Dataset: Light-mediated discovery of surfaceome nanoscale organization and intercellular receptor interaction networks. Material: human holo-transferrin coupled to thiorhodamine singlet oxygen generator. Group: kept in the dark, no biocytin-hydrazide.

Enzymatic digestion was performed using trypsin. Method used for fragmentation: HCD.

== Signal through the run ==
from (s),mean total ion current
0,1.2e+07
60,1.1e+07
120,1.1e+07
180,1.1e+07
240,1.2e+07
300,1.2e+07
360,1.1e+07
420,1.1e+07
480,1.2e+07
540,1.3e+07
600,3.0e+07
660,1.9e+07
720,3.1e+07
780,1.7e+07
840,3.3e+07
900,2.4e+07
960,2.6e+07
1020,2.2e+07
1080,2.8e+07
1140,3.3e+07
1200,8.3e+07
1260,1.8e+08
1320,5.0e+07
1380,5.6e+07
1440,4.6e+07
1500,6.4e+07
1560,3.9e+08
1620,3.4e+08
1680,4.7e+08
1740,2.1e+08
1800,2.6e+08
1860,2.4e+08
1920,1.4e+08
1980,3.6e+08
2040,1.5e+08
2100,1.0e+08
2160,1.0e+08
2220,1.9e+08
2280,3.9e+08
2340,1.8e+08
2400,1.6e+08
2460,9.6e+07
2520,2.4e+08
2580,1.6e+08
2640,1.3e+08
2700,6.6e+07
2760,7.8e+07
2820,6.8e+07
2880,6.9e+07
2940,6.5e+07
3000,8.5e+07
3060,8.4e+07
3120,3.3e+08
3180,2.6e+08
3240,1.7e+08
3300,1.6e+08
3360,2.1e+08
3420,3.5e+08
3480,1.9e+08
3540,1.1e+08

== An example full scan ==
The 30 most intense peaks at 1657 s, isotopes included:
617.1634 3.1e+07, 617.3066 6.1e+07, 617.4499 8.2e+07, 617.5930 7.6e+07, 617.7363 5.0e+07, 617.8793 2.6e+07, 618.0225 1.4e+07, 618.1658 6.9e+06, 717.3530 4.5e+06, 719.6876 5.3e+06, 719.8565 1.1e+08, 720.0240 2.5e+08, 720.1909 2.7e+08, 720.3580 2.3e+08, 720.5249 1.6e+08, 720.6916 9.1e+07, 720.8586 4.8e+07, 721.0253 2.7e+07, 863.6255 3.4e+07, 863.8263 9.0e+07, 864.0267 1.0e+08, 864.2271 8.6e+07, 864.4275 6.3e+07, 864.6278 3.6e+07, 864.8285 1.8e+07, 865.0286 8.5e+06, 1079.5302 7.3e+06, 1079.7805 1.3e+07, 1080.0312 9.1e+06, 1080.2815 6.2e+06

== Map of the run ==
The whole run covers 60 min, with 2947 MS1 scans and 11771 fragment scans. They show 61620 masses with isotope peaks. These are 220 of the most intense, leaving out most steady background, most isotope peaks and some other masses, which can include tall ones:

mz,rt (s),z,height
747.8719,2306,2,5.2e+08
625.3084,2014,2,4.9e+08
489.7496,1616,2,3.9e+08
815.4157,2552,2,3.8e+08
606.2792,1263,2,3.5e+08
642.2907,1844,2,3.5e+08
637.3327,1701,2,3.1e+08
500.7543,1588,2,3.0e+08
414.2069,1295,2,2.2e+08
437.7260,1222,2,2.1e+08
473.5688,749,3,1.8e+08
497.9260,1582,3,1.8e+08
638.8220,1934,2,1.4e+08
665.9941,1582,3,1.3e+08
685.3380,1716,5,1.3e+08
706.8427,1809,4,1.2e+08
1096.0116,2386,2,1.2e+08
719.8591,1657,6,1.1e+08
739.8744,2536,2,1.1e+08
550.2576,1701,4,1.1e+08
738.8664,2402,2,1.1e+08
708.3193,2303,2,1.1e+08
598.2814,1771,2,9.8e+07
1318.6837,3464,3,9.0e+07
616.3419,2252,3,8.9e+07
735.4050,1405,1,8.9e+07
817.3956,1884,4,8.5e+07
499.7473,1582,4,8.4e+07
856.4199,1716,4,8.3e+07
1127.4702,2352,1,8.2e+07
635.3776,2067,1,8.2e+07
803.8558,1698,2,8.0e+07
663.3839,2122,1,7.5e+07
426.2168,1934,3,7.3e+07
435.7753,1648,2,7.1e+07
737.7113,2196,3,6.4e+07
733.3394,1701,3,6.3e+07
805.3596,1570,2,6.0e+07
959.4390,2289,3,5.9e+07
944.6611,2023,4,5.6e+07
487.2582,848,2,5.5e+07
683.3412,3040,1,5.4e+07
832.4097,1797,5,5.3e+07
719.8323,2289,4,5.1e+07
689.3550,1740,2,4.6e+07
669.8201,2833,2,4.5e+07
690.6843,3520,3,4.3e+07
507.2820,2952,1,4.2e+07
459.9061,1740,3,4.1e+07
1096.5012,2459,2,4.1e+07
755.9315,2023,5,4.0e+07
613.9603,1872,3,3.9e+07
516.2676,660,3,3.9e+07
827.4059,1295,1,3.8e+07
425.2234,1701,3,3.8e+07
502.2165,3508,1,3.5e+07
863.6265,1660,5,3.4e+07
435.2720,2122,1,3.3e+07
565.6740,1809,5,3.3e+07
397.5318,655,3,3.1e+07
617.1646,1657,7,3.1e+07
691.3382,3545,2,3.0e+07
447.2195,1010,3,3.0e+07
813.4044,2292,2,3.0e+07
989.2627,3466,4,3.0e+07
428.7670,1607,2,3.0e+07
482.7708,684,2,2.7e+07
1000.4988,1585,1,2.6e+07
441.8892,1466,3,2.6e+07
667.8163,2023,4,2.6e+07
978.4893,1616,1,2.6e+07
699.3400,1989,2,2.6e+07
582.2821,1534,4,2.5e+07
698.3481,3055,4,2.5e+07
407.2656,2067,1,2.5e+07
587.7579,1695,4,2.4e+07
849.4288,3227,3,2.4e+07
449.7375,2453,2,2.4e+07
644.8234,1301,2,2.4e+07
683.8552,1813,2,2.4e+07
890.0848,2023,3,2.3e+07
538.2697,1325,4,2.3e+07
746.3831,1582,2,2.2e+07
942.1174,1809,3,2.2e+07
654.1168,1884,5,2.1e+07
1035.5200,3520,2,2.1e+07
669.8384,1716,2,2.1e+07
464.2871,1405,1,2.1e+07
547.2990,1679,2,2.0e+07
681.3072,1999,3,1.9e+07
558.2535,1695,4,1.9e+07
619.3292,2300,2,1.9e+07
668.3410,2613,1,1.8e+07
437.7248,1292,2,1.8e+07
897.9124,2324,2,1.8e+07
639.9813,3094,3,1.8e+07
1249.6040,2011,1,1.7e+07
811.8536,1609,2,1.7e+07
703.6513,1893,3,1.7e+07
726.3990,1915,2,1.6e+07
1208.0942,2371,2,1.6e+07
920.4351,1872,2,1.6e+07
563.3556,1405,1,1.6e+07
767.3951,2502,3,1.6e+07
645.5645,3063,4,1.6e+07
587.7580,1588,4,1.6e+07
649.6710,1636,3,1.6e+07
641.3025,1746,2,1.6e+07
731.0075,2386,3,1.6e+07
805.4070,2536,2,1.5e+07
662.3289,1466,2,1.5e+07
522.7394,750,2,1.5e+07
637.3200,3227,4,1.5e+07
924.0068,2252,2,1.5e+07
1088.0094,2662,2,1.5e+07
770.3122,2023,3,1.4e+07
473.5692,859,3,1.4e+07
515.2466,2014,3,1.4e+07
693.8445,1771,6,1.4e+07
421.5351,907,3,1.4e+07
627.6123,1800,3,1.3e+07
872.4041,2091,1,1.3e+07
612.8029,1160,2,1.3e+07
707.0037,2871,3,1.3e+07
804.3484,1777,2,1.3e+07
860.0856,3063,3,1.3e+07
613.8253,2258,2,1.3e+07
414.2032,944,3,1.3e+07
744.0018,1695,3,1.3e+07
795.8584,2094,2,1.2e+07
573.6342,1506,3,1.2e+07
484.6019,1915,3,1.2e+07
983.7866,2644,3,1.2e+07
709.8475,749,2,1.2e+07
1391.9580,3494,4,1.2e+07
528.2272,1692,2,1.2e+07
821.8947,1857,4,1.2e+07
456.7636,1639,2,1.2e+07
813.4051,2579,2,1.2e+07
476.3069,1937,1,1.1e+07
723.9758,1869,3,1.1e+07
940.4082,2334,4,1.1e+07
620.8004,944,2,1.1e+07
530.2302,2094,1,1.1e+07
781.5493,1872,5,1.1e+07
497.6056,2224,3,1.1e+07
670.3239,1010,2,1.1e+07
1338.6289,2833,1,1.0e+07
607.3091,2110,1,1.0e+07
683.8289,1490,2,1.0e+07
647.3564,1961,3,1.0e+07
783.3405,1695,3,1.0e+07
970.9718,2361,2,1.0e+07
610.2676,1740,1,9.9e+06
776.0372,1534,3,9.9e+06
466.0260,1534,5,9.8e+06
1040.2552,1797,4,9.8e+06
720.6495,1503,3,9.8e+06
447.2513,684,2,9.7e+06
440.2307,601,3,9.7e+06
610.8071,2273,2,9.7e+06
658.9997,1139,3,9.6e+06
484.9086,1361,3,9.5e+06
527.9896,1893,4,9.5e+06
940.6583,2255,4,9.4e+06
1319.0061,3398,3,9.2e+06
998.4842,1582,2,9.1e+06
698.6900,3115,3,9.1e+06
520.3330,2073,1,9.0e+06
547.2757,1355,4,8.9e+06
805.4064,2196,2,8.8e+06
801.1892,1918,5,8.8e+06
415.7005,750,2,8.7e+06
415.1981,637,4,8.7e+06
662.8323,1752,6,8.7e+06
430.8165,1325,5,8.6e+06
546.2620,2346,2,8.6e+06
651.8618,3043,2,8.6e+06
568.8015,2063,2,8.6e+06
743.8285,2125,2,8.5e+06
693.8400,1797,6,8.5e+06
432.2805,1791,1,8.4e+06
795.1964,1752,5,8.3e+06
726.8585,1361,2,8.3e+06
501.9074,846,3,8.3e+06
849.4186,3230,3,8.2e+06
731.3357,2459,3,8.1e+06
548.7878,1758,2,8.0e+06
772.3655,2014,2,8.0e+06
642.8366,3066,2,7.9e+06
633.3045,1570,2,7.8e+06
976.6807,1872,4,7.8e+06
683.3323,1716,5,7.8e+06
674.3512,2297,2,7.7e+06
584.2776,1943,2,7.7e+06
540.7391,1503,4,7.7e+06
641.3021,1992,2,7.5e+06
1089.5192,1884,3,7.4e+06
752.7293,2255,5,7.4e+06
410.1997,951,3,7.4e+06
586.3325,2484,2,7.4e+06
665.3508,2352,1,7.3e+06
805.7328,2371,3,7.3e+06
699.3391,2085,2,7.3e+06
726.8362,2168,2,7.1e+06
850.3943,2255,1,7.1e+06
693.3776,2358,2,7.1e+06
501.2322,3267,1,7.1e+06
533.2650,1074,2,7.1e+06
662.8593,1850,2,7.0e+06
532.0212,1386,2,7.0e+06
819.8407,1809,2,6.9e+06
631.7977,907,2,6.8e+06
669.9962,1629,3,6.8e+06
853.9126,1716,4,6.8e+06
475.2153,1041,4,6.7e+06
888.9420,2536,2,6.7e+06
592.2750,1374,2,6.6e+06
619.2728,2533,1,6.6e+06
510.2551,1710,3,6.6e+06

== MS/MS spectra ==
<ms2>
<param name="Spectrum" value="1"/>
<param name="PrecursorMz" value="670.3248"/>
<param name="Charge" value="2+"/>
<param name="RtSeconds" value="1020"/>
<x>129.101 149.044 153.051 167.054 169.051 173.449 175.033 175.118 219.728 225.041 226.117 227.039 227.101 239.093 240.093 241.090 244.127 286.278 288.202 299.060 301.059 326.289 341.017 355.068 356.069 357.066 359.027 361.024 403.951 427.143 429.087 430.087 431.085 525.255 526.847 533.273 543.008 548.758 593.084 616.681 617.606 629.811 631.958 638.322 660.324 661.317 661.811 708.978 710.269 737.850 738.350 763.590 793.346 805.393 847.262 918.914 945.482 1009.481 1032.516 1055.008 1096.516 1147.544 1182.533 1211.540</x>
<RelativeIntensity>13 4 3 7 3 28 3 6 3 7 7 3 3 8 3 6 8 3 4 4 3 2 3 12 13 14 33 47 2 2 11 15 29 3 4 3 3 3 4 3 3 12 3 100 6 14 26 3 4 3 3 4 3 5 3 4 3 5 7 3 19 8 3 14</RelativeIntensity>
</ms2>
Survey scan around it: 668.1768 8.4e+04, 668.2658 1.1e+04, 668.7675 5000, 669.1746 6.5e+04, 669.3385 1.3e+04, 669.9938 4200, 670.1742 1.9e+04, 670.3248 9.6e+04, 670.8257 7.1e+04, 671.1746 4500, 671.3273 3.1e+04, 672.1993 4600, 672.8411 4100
Peak annotations:
175.118  y1 +R
288.202  y2 +L
805.393  y6
1009.481  y8 +GF
1096.516  y9 +S
548.758  y9++
1211.540  y10 +D
244.127  b2 +KD
945.482  y8-CH4SO
1032.516  y9-CH4SO
1147.544  y10-CH4SO
226.117  b2-H2O
227.101  b2-NH3
638.322  parent-CH4SO++
661.317  parent-H2O++
661.811  parent-NH3++
Proposed peptides:
1. KDSGFQM[Oxidation]NQLR (99%)
Protein: Serotransferrin (TF, P02787)

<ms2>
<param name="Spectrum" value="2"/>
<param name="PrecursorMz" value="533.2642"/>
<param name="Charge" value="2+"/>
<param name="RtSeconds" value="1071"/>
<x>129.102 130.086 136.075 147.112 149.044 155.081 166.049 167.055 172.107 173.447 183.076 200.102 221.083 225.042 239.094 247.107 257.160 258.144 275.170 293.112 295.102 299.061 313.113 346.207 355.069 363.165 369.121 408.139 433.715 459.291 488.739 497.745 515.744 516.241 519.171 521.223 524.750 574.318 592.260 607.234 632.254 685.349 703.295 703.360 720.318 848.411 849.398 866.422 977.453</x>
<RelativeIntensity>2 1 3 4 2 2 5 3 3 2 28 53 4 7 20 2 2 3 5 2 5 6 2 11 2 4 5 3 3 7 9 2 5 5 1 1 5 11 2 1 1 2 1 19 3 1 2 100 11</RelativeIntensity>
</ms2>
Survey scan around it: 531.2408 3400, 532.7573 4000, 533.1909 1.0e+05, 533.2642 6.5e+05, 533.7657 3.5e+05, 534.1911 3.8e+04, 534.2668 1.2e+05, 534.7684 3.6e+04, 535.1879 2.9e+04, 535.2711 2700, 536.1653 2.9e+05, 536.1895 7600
Peak annotations:
147.112  y1 +K
275.170  y2 +Q
346.207  y3 +A
459.291  y4 +I
574.318  y5 +D
703.360  y6 +E
866.422  y7 +Y
433.715  y7++
497.745  y8++ +Q
200.102  b2 +AQ
363.165  b3 +Y
607.234  b5 +ED
720.318  b6 +I
129.102  y1-H2O
130.086  y1-NH3
257.160  y2-H2O
258.144  y2-NH3
685.349  y6-H2O
848.411  y7-H2O
849.398  y7-NH3
977.453  y8-NH3
488.739  y8-H2O++
183.076  b2-NH3
703.295  b6-NH3
172.107  a2
524.750  parent-NH3++
293.112  internal-YE
408.139  internal-YED
521.223  internal-YEDI
136.075  immonium Y
Proposed peptides:
1. AQYEDIAQK (99%)
Protein: Keratin, type II cytoskeletal 1 (KRT1, P04264) (or a close relative), a common contaminant

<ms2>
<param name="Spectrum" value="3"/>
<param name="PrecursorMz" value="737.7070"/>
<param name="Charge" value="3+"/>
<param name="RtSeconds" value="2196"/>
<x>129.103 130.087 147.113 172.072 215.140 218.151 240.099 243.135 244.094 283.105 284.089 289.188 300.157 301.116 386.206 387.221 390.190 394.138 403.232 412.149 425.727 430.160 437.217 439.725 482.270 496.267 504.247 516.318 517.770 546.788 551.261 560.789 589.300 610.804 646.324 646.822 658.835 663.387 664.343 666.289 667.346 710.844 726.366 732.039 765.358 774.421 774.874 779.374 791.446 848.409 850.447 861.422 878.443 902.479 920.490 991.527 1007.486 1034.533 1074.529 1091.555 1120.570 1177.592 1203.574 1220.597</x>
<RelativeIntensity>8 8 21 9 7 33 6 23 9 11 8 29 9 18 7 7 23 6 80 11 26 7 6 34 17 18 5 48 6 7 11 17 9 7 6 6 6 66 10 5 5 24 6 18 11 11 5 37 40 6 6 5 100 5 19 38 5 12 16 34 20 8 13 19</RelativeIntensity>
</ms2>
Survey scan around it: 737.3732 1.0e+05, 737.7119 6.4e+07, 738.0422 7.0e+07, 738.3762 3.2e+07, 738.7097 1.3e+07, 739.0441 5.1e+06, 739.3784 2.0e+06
Peak annotations:
147.113  y1 +K
218.151  y2 +A
289.188  y3 +A
403.232  y4 +N
516.318  y5 +I
663.387  y6 +F
791.446  y7 +Q
920.490  y8 +E
1034.533  y9 +N
517.770  y9++
1091.555  y10 +G
1220.597  y11 +E
610.804  y11++
667.346  y12++ +L
300.157  b3 +LGE
437.217  b4 +H
551.261  b5 +N
664.343  b6 +I
779.374  b7 +D
390.190  b7++
878.443  b8 +V
439.725  b8++
991.527  b9 +L
496.267  b9++
1120.570  b10 +E
560.789  b10++
1177.592  b11 +G
589.300  b11++
646.324  b12++ +N
710.844  b13++ +E
774.874  b14++ +Q
848.409  b15++ +F
129.103  y1-H2O
130.087  y1-NH3
386.206  y4-NH3
774.421  y7-NH3
902.479  y8-H2O
1074.529  y10-NH3
1203.574  y11-NH3
658.835  y12-NH3++
861.422  b8-NH3
850.447  a8
732.039  parent-NH3+++
172.072  internal-GN
215.140  internal-LE-CO
243.135  internal-LE
244.094  internal-NE
283.105  internal-EGN-H2O
301.116  internal-EGN
430.160  internal-EGNE
646.822  b12++ isotope
Proposed peptides:
1. LGEHNIDVLEGNEQFINAAK (99%)
Protein: Trypsin (P00761, Sus scrofa), a common contaminant

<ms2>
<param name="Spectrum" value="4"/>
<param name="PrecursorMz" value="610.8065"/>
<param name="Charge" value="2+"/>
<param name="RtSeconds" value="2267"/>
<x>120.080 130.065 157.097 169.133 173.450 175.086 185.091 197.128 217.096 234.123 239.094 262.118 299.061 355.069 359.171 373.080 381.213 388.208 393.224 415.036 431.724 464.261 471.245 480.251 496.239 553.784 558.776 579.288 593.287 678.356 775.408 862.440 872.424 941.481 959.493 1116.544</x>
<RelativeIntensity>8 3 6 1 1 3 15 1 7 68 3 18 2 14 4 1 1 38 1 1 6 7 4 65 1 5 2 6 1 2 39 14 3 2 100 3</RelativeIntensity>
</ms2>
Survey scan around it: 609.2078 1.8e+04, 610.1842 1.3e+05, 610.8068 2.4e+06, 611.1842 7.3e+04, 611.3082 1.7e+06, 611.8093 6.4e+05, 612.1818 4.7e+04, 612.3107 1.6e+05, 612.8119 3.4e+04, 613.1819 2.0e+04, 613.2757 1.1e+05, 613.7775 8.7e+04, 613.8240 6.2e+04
Peak annotations:
393.224  y3 +AFR
464.261  y4 +A
579.288  y5 +D
678.356  y6 +V
775.408  y7 +P
388.208  y7++
862.440  y8 +S
431.724  y8++
959.493  y9 +P
480.251  y9++
553.784  y10++ +F
262.118  b2 +NF
359.171  b3 +P
941.481  y9-H2O
471.245  y9-H2O++
234.123  a2
157.097  internal-PS-CO
169.133  internal-PV-CO
185.091  internal-PS
197.128  internal-PV
381.213  internal-PSPV
496.239  internal-PSPVD
120.080  immonium F
Proposed peptides:
1. NFPSPVDAAFR (99%)
Protein: Hemopexin (HPX, P02790)

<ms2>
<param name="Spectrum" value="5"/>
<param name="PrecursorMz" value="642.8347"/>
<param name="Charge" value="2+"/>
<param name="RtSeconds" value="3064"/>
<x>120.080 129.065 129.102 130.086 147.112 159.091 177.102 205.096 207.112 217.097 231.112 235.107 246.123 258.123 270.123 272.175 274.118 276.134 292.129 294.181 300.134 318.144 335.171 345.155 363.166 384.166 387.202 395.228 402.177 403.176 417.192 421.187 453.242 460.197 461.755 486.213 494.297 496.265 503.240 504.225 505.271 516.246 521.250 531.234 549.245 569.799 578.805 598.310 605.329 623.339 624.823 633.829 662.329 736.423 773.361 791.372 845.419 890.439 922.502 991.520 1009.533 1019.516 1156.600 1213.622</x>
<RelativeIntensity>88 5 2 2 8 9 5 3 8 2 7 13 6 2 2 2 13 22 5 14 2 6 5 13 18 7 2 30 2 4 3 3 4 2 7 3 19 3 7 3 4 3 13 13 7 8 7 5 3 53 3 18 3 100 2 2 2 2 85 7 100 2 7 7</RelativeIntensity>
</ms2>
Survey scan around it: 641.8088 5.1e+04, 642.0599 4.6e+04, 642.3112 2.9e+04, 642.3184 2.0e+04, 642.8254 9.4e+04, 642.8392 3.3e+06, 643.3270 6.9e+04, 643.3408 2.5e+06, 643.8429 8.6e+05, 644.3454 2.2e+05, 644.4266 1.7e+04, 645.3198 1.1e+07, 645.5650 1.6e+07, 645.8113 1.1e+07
Peak annotations:
147.112  y1 +K
294.181  y2 +F
395.228  y3 +T
494.297  y4 +V
623.339  y5 +E
736.423  y6 +I
922.502  y7 +W
461.755  y7++
1009.533  y8 +S
505.271  y8++
1156.600  y9 +F
578.805  y9++
1213.622  y10 +G
129.065  b2 +AG
276.134  b3 +F
363.166  b4 +S
549.245  b5 +W
662.329  b6 +I
791.372  b7 +E
890.439  b8 +V
129.102  y1-H2O
130.086  y1-NH3
605.329  y5-H2O
453.242  y7-NH3++
991.520  y8-H2O
496.265  y8-H2O++
569.799  y9-H2O++
598.310  y10-H2O++
258.123  b3-H2O
345.155  b4-H2O
531.234  b5-H2O
773.361  b7-H2O
335.171  a4
521.250  a5
633.829  parent-H2O++
177.102  internal-GF-CO
205.096  internal-GF
207.112  internal-FS-CO
217.097  internal-FS-H2O
235.107  internal-FS
246.123  internal-SW-CO
274.118  internal-SW
292.129  internal-GFS
387.202  internal-SWI
403.176  internal-FSW-H2O
421.187  internal-FSW
516.246  internal-SWIE
120.080  immonium F
159.091  immonium W
Proposed peptides:
1. AGFSWIEVTFK (99%)
Protein: Inter-alpha-trypsin inhibitor heavy chain H4 (ITIH4, Q14624)

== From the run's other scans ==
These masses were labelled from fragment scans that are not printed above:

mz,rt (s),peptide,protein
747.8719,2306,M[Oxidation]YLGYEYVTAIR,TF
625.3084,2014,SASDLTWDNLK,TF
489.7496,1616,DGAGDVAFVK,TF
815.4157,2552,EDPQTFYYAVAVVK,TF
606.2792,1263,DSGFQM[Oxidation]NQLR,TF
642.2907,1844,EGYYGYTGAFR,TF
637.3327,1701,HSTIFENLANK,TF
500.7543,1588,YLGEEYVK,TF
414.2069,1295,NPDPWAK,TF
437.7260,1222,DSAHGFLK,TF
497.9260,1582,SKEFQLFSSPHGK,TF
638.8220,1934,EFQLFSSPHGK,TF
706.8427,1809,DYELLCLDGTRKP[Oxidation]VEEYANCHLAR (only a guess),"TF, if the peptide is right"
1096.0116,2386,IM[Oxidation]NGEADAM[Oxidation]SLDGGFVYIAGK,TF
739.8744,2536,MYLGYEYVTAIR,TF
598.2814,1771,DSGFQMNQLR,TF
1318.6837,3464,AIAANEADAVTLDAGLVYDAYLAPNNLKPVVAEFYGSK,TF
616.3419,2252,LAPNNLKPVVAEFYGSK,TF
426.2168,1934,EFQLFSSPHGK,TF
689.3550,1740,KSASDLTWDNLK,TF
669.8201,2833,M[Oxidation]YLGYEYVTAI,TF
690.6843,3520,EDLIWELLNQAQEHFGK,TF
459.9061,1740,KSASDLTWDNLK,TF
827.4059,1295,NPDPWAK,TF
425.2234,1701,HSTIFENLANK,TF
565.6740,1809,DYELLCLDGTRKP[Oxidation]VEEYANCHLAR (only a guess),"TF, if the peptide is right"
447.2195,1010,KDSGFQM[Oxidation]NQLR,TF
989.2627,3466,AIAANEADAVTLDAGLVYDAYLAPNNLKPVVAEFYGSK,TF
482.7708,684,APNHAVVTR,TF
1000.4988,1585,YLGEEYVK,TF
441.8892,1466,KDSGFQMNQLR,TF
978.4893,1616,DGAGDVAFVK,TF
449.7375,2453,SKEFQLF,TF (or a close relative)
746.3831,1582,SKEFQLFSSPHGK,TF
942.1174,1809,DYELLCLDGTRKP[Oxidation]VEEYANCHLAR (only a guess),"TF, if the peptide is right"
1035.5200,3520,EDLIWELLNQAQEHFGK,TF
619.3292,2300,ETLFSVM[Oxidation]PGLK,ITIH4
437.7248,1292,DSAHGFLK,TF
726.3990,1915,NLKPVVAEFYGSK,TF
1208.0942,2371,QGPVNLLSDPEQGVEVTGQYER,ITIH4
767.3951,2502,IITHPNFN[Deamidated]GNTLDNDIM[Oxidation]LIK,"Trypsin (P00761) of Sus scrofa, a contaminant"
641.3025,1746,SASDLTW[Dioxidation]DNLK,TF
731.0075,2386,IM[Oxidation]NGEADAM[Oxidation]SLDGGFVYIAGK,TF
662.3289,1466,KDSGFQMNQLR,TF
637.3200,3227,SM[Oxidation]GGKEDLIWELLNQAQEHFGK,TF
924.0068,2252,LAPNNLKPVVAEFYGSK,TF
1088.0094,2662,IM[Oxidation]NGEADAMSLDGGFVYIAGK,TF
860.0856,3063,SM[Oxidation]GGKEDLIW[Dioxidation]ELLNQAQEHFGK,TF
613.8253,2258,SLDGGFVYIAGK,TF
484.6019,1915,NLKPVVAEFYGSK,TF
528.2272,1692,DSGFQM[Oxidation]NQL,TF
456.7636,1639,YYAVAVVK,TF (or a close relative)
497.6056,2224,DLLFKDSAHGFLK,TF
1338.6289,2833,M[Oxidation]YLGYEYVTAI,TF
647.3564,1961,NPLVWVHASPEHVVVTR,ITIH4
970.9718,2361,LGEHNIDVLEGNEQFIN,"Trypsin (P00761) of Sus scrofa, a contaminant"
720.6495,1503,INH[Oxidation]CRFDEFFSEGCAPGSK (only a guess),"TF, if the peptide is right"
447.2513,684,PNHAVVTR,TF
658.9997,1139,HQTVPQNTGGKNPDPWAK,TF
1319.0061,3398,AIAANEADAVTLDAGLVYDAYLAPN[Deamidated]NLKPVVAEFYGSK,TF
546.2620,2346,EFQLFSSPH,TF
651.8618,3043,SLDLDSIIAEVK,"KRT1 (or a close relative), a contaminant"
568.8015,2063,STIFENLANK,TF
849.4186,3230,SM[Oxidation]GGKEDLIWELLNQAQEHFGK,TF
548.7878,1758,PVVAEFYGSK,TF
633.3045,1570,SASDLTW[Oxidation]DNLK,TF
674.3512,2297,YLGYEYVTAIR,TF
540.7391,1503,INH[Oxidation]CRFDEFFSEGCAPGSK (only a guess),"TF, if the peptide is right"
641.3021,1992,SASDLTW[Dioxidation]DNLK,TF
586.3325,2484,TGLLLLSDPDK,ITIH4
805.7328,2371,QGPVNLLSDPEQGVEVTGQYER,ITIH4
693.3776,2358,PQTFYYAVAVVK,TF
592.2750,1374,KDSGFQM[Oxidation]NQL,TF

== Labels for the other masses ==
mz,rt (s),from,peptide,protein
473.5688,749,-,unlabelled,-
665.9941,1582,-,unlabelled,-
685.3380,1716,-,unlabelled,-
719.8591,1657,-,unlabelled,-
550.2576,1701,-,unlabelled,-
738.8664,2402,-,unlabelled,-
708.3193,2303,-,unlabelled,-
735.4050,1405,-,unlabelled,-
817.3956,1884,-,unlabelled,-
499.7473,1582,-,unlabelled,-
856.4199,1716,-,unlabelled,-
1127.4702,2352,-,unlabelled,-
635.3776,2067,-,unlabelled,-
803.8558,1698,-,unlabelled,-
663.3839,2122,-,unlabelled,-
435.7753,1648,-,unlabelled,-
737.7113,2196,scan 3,LGEHNIDVLEGNEQFINAAK,"Trypsin (P00761) of Sus scrofa, a contaminant"
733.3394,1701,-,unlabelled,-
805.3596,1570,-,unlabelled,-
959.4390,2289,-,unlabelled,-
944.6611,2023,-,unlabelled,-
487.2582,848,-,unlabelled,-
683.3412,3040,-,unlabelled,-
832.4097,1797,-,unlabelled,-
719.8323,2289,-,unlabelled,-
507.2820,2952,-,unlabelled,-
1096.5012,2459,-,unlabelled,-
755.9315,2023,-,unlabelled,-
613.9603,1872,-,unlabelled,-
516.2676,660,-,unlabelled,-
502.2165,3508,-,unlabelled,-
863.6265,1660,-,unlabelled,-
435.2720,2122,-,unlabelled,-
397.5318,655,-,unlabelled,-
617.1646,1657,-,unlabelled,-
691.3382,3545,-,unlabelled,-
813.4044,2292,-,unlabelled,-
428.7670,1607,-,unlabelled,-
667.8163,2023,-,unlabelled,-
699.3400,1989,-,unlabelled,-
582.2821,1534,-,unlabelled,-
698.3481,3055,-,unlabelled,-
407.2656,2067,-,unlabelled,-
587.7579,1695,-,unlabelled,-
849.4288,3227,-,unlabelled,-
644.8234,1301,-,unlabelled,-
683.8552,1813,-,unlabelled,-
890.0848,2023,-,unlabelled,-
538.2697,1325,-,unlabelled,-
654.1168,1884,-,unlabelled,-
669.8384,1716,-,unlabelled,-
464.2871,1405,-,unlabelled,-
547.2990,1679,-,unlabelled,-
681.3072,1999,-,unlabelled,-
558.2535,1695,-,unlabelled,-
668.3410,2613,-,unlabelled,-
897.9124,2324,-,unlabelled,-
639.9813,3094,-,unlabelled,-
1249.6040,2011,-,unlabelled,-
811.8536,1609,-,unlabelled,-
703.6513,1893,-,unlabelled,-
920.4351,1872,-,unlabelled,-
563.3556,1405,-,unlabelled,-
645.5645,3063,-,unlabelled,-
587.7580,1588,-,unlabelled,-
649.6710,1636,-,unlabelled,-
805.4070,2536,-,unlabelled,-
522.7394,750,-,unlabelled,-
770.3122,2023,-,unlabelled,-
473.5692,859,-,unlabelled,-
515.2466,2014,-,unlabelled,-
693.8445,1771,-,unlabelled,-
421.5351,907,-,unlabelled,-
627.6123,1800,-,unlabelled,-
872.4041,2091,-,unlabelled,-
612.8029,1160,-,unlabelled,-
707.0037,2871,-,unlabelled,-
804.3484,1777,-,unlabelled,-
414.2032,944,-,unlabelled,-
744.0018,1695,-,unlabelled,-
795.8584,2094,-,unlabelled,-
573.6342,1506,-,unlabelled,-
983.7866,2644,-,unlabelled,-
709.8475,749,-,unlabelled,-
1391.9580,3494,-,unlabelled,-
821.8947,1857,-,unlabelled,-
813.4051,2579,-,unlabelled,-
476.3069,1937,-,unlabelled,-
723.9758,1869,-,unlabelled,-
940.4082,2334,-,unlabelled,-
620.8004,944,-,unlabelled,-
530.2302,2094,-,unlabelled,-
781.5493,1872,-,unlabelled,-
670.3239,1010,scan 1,KDSGFQM[Oxidation]NQLR,TF
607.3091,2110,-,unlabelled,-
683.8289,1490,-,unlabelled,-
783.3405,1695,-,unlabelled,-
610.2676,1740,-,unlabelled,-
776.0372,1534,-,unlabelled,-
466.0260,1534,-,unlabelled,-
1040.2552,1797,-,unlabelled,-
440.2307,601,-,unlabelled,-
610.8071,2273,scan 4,NFPSPVDAAFR,HPX
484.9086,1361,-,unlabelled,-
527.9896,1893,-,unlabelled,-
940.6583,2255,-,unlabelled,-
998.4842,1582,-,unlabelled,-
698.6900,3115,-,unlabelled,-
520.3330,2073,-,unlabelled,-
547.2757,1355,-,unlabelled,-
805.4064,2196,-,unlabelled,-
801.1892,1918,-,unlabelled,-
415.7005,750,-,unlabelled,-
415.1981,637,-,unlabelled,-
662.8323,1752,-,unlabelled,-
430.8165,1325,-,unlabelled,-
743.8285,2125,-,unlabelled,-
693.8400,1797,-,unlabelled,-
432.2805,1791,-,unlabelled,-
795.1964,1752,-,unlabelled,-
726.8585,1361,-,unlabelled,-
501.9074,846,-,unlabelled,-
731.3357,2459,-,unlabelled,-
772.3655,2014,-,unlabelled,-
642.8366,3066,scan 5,AGFSWIEVTFK,ITIH4
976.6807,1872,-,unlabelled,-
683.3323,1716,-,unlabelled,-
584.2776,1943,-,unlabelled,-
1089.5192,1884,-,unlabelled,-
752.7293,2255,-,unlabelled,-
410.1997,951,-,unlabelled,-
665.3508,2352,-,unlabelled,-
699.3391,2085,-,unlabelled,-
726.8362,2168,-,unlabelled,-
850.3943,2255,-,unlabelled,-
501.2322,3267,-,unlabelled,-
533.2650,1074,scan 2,AQYEDIAQK,"KRT1 (or a close relative), a contaminant"
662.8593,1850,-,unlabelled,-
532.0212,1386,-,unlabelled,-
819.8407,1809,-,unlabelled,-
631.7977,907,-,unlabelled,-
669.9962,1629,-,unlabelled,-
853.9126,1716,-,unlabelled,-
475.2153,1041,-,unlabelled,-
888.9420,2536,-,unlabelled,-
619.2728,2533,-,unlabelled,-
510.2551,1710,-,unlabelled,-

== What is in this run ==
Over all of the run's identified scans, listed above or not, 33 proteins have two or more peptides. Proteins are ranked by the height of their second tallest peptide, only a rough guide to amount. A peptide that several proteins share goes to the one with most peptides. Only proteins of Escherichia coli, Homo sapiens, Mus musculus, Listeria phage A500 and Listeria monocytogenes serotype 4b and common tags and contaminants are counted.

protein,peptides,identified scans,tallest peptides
"Serotransferrin (TF, P02787)",170,875,5.2e+08 4.9e+08 3.9e+08
"Trypsin (P00761, Sus scrofa), a common contaminant",24,51,7.6e+07 6.4e+07 3.3e+07
"Inter-alpha-trypsin inhibitor heavy chain H4 (ITIH4, Q14624)",32,96,1.9e+07 1.6e+07 1.0e+07
"Keratin, type II cytoskeletal 1 (KRT1, P04264), a common contaminant",40,60,1.2e+07 8.6e+06 7.1e+06
"Keratin, type I cytoskeletal 10 (KRT10, P13645), a common contaminant",34,52,8.0e+06 6.4e+06 4.2e+06
"Hemopexin (HPX, P02790)",24,63,9.7e+06 6.1e+06 5.2e+06
"Complement factor I (CFI, P05156)",17,29,5.0e+06 3.7e+06 3.6e+06
"Keratin, type I cytoskeletal 9 (KRT9, P35527), a common contaminant",30,47,3.8e+06 3.6e+06 3.1e+06
"Complement C2 (C2, P06681)",20,27,3.1e+06 2.2e+06 2.0e+06
"Complement factor B (CFB, P00751)",24,29,3.0e+06 2.1e+06 1.9e+06
"Keratin, type II cytoskeletal 2 epidermal (KRT2, P35908), a common contaminant",26,29,2.8e+06 1.9e+06 1.6e+06
"Immunoglobulin heavy constant alpha 1 (IGHA1, P01876)",7,10,3.9e+06 1.6e+06 1.4e+06
Immunoglobulin kappa light chain (P0DOX7) (or a close relative),3,10,1.3e+06 1.3e+06 5.2e+05
"trypsin (Try10, Q792Z1, Mus musculus)",3,4,1.1e+06 8.1e+05 1.4e+05
"Keratin, type I cytoskeletal 14 (KRT14, P02533), a common contaminant",11,13,5.9e+05 5.5e+05 3.4e+05
"Fetuin-B (FETUB, Q9UGM5)",6,6,8.7e+05 5.5e+05 4.5e+05
"Plasma serine protease inhibitor (SERPINA5, P05154)",8,16,5.6e+05 5.3e+05 3.2e+05
"Keratin, type II cytoskeletal 5 (KRT5, P13647), a common contaminant",14,14,6.8e+05 5.0e+05 4.7e+05
"Immunoglobulin lambda constant 2 (IGLC2, P0DOY2) (or a close relative)",2,7,7.5e+05 4.3e+05
"Plasma kallikrein (KLKB1, P03952)",10,11,4.4e+05 3.6e+05 2.6e+05
"Beta-2-glycoprotein 1 (APOH, P02749)",4,4,2.4e+06 3.4e+05 2.0e+05
"Dermcidin (DCD, P81605), a common contaminant",2,2,4.5e+05 3.4e+05
"Coagulation factor V (F5, P12259)",6,8,4.8e+05 3.1e+05 3.0e+05
"Keratin, type II cytoskeletal 6A (KRT6A, P02538) (or a close relative), a common contaminant",5,5,2.9e+05 2.2e+05 2.1e+05
"Keratin, type I cytoskeletal 16 (KRT16, P08779), a common contaminant",3,3,1.6e+05 1.5e+05 5.4e+04
"Autotaxin (ENPP2, Q13822)",8,8,2.5e+05 1.3e+05 6.7e+04
Immunoglobulin lambda-1 light chain (P0DOX8) (or a close relative),3,5,1.7e+06 1.3e+05 8.5e+04
"Streptavidin (P22629, Streptomyces avidinii), a common contaminant",4,5,1.1e+05 9.7e+04 6.2e+04
"Insulin-like growth factor-binding protein 3 (IGFBP3, P17936)",2,3,1.5e+05 7.3e+04
"Immunoglobulin heavy constant gamma 2 (IGHG2, P01859)",2,3,1.3e+05 6.8e+04
"Filaggrin-2 (FLG2, Q5D862), a common contaminant",2,2,7.4e+04 5.8e+04
"Hornerin (HRNR, Q86YZ3), a common contaminant",4,4,1.7e+05 5.0e+04 3.1e+04
"Apolipoprotein A-II (APOA2, P02652)",2,2,1.8e+05 4.5e+04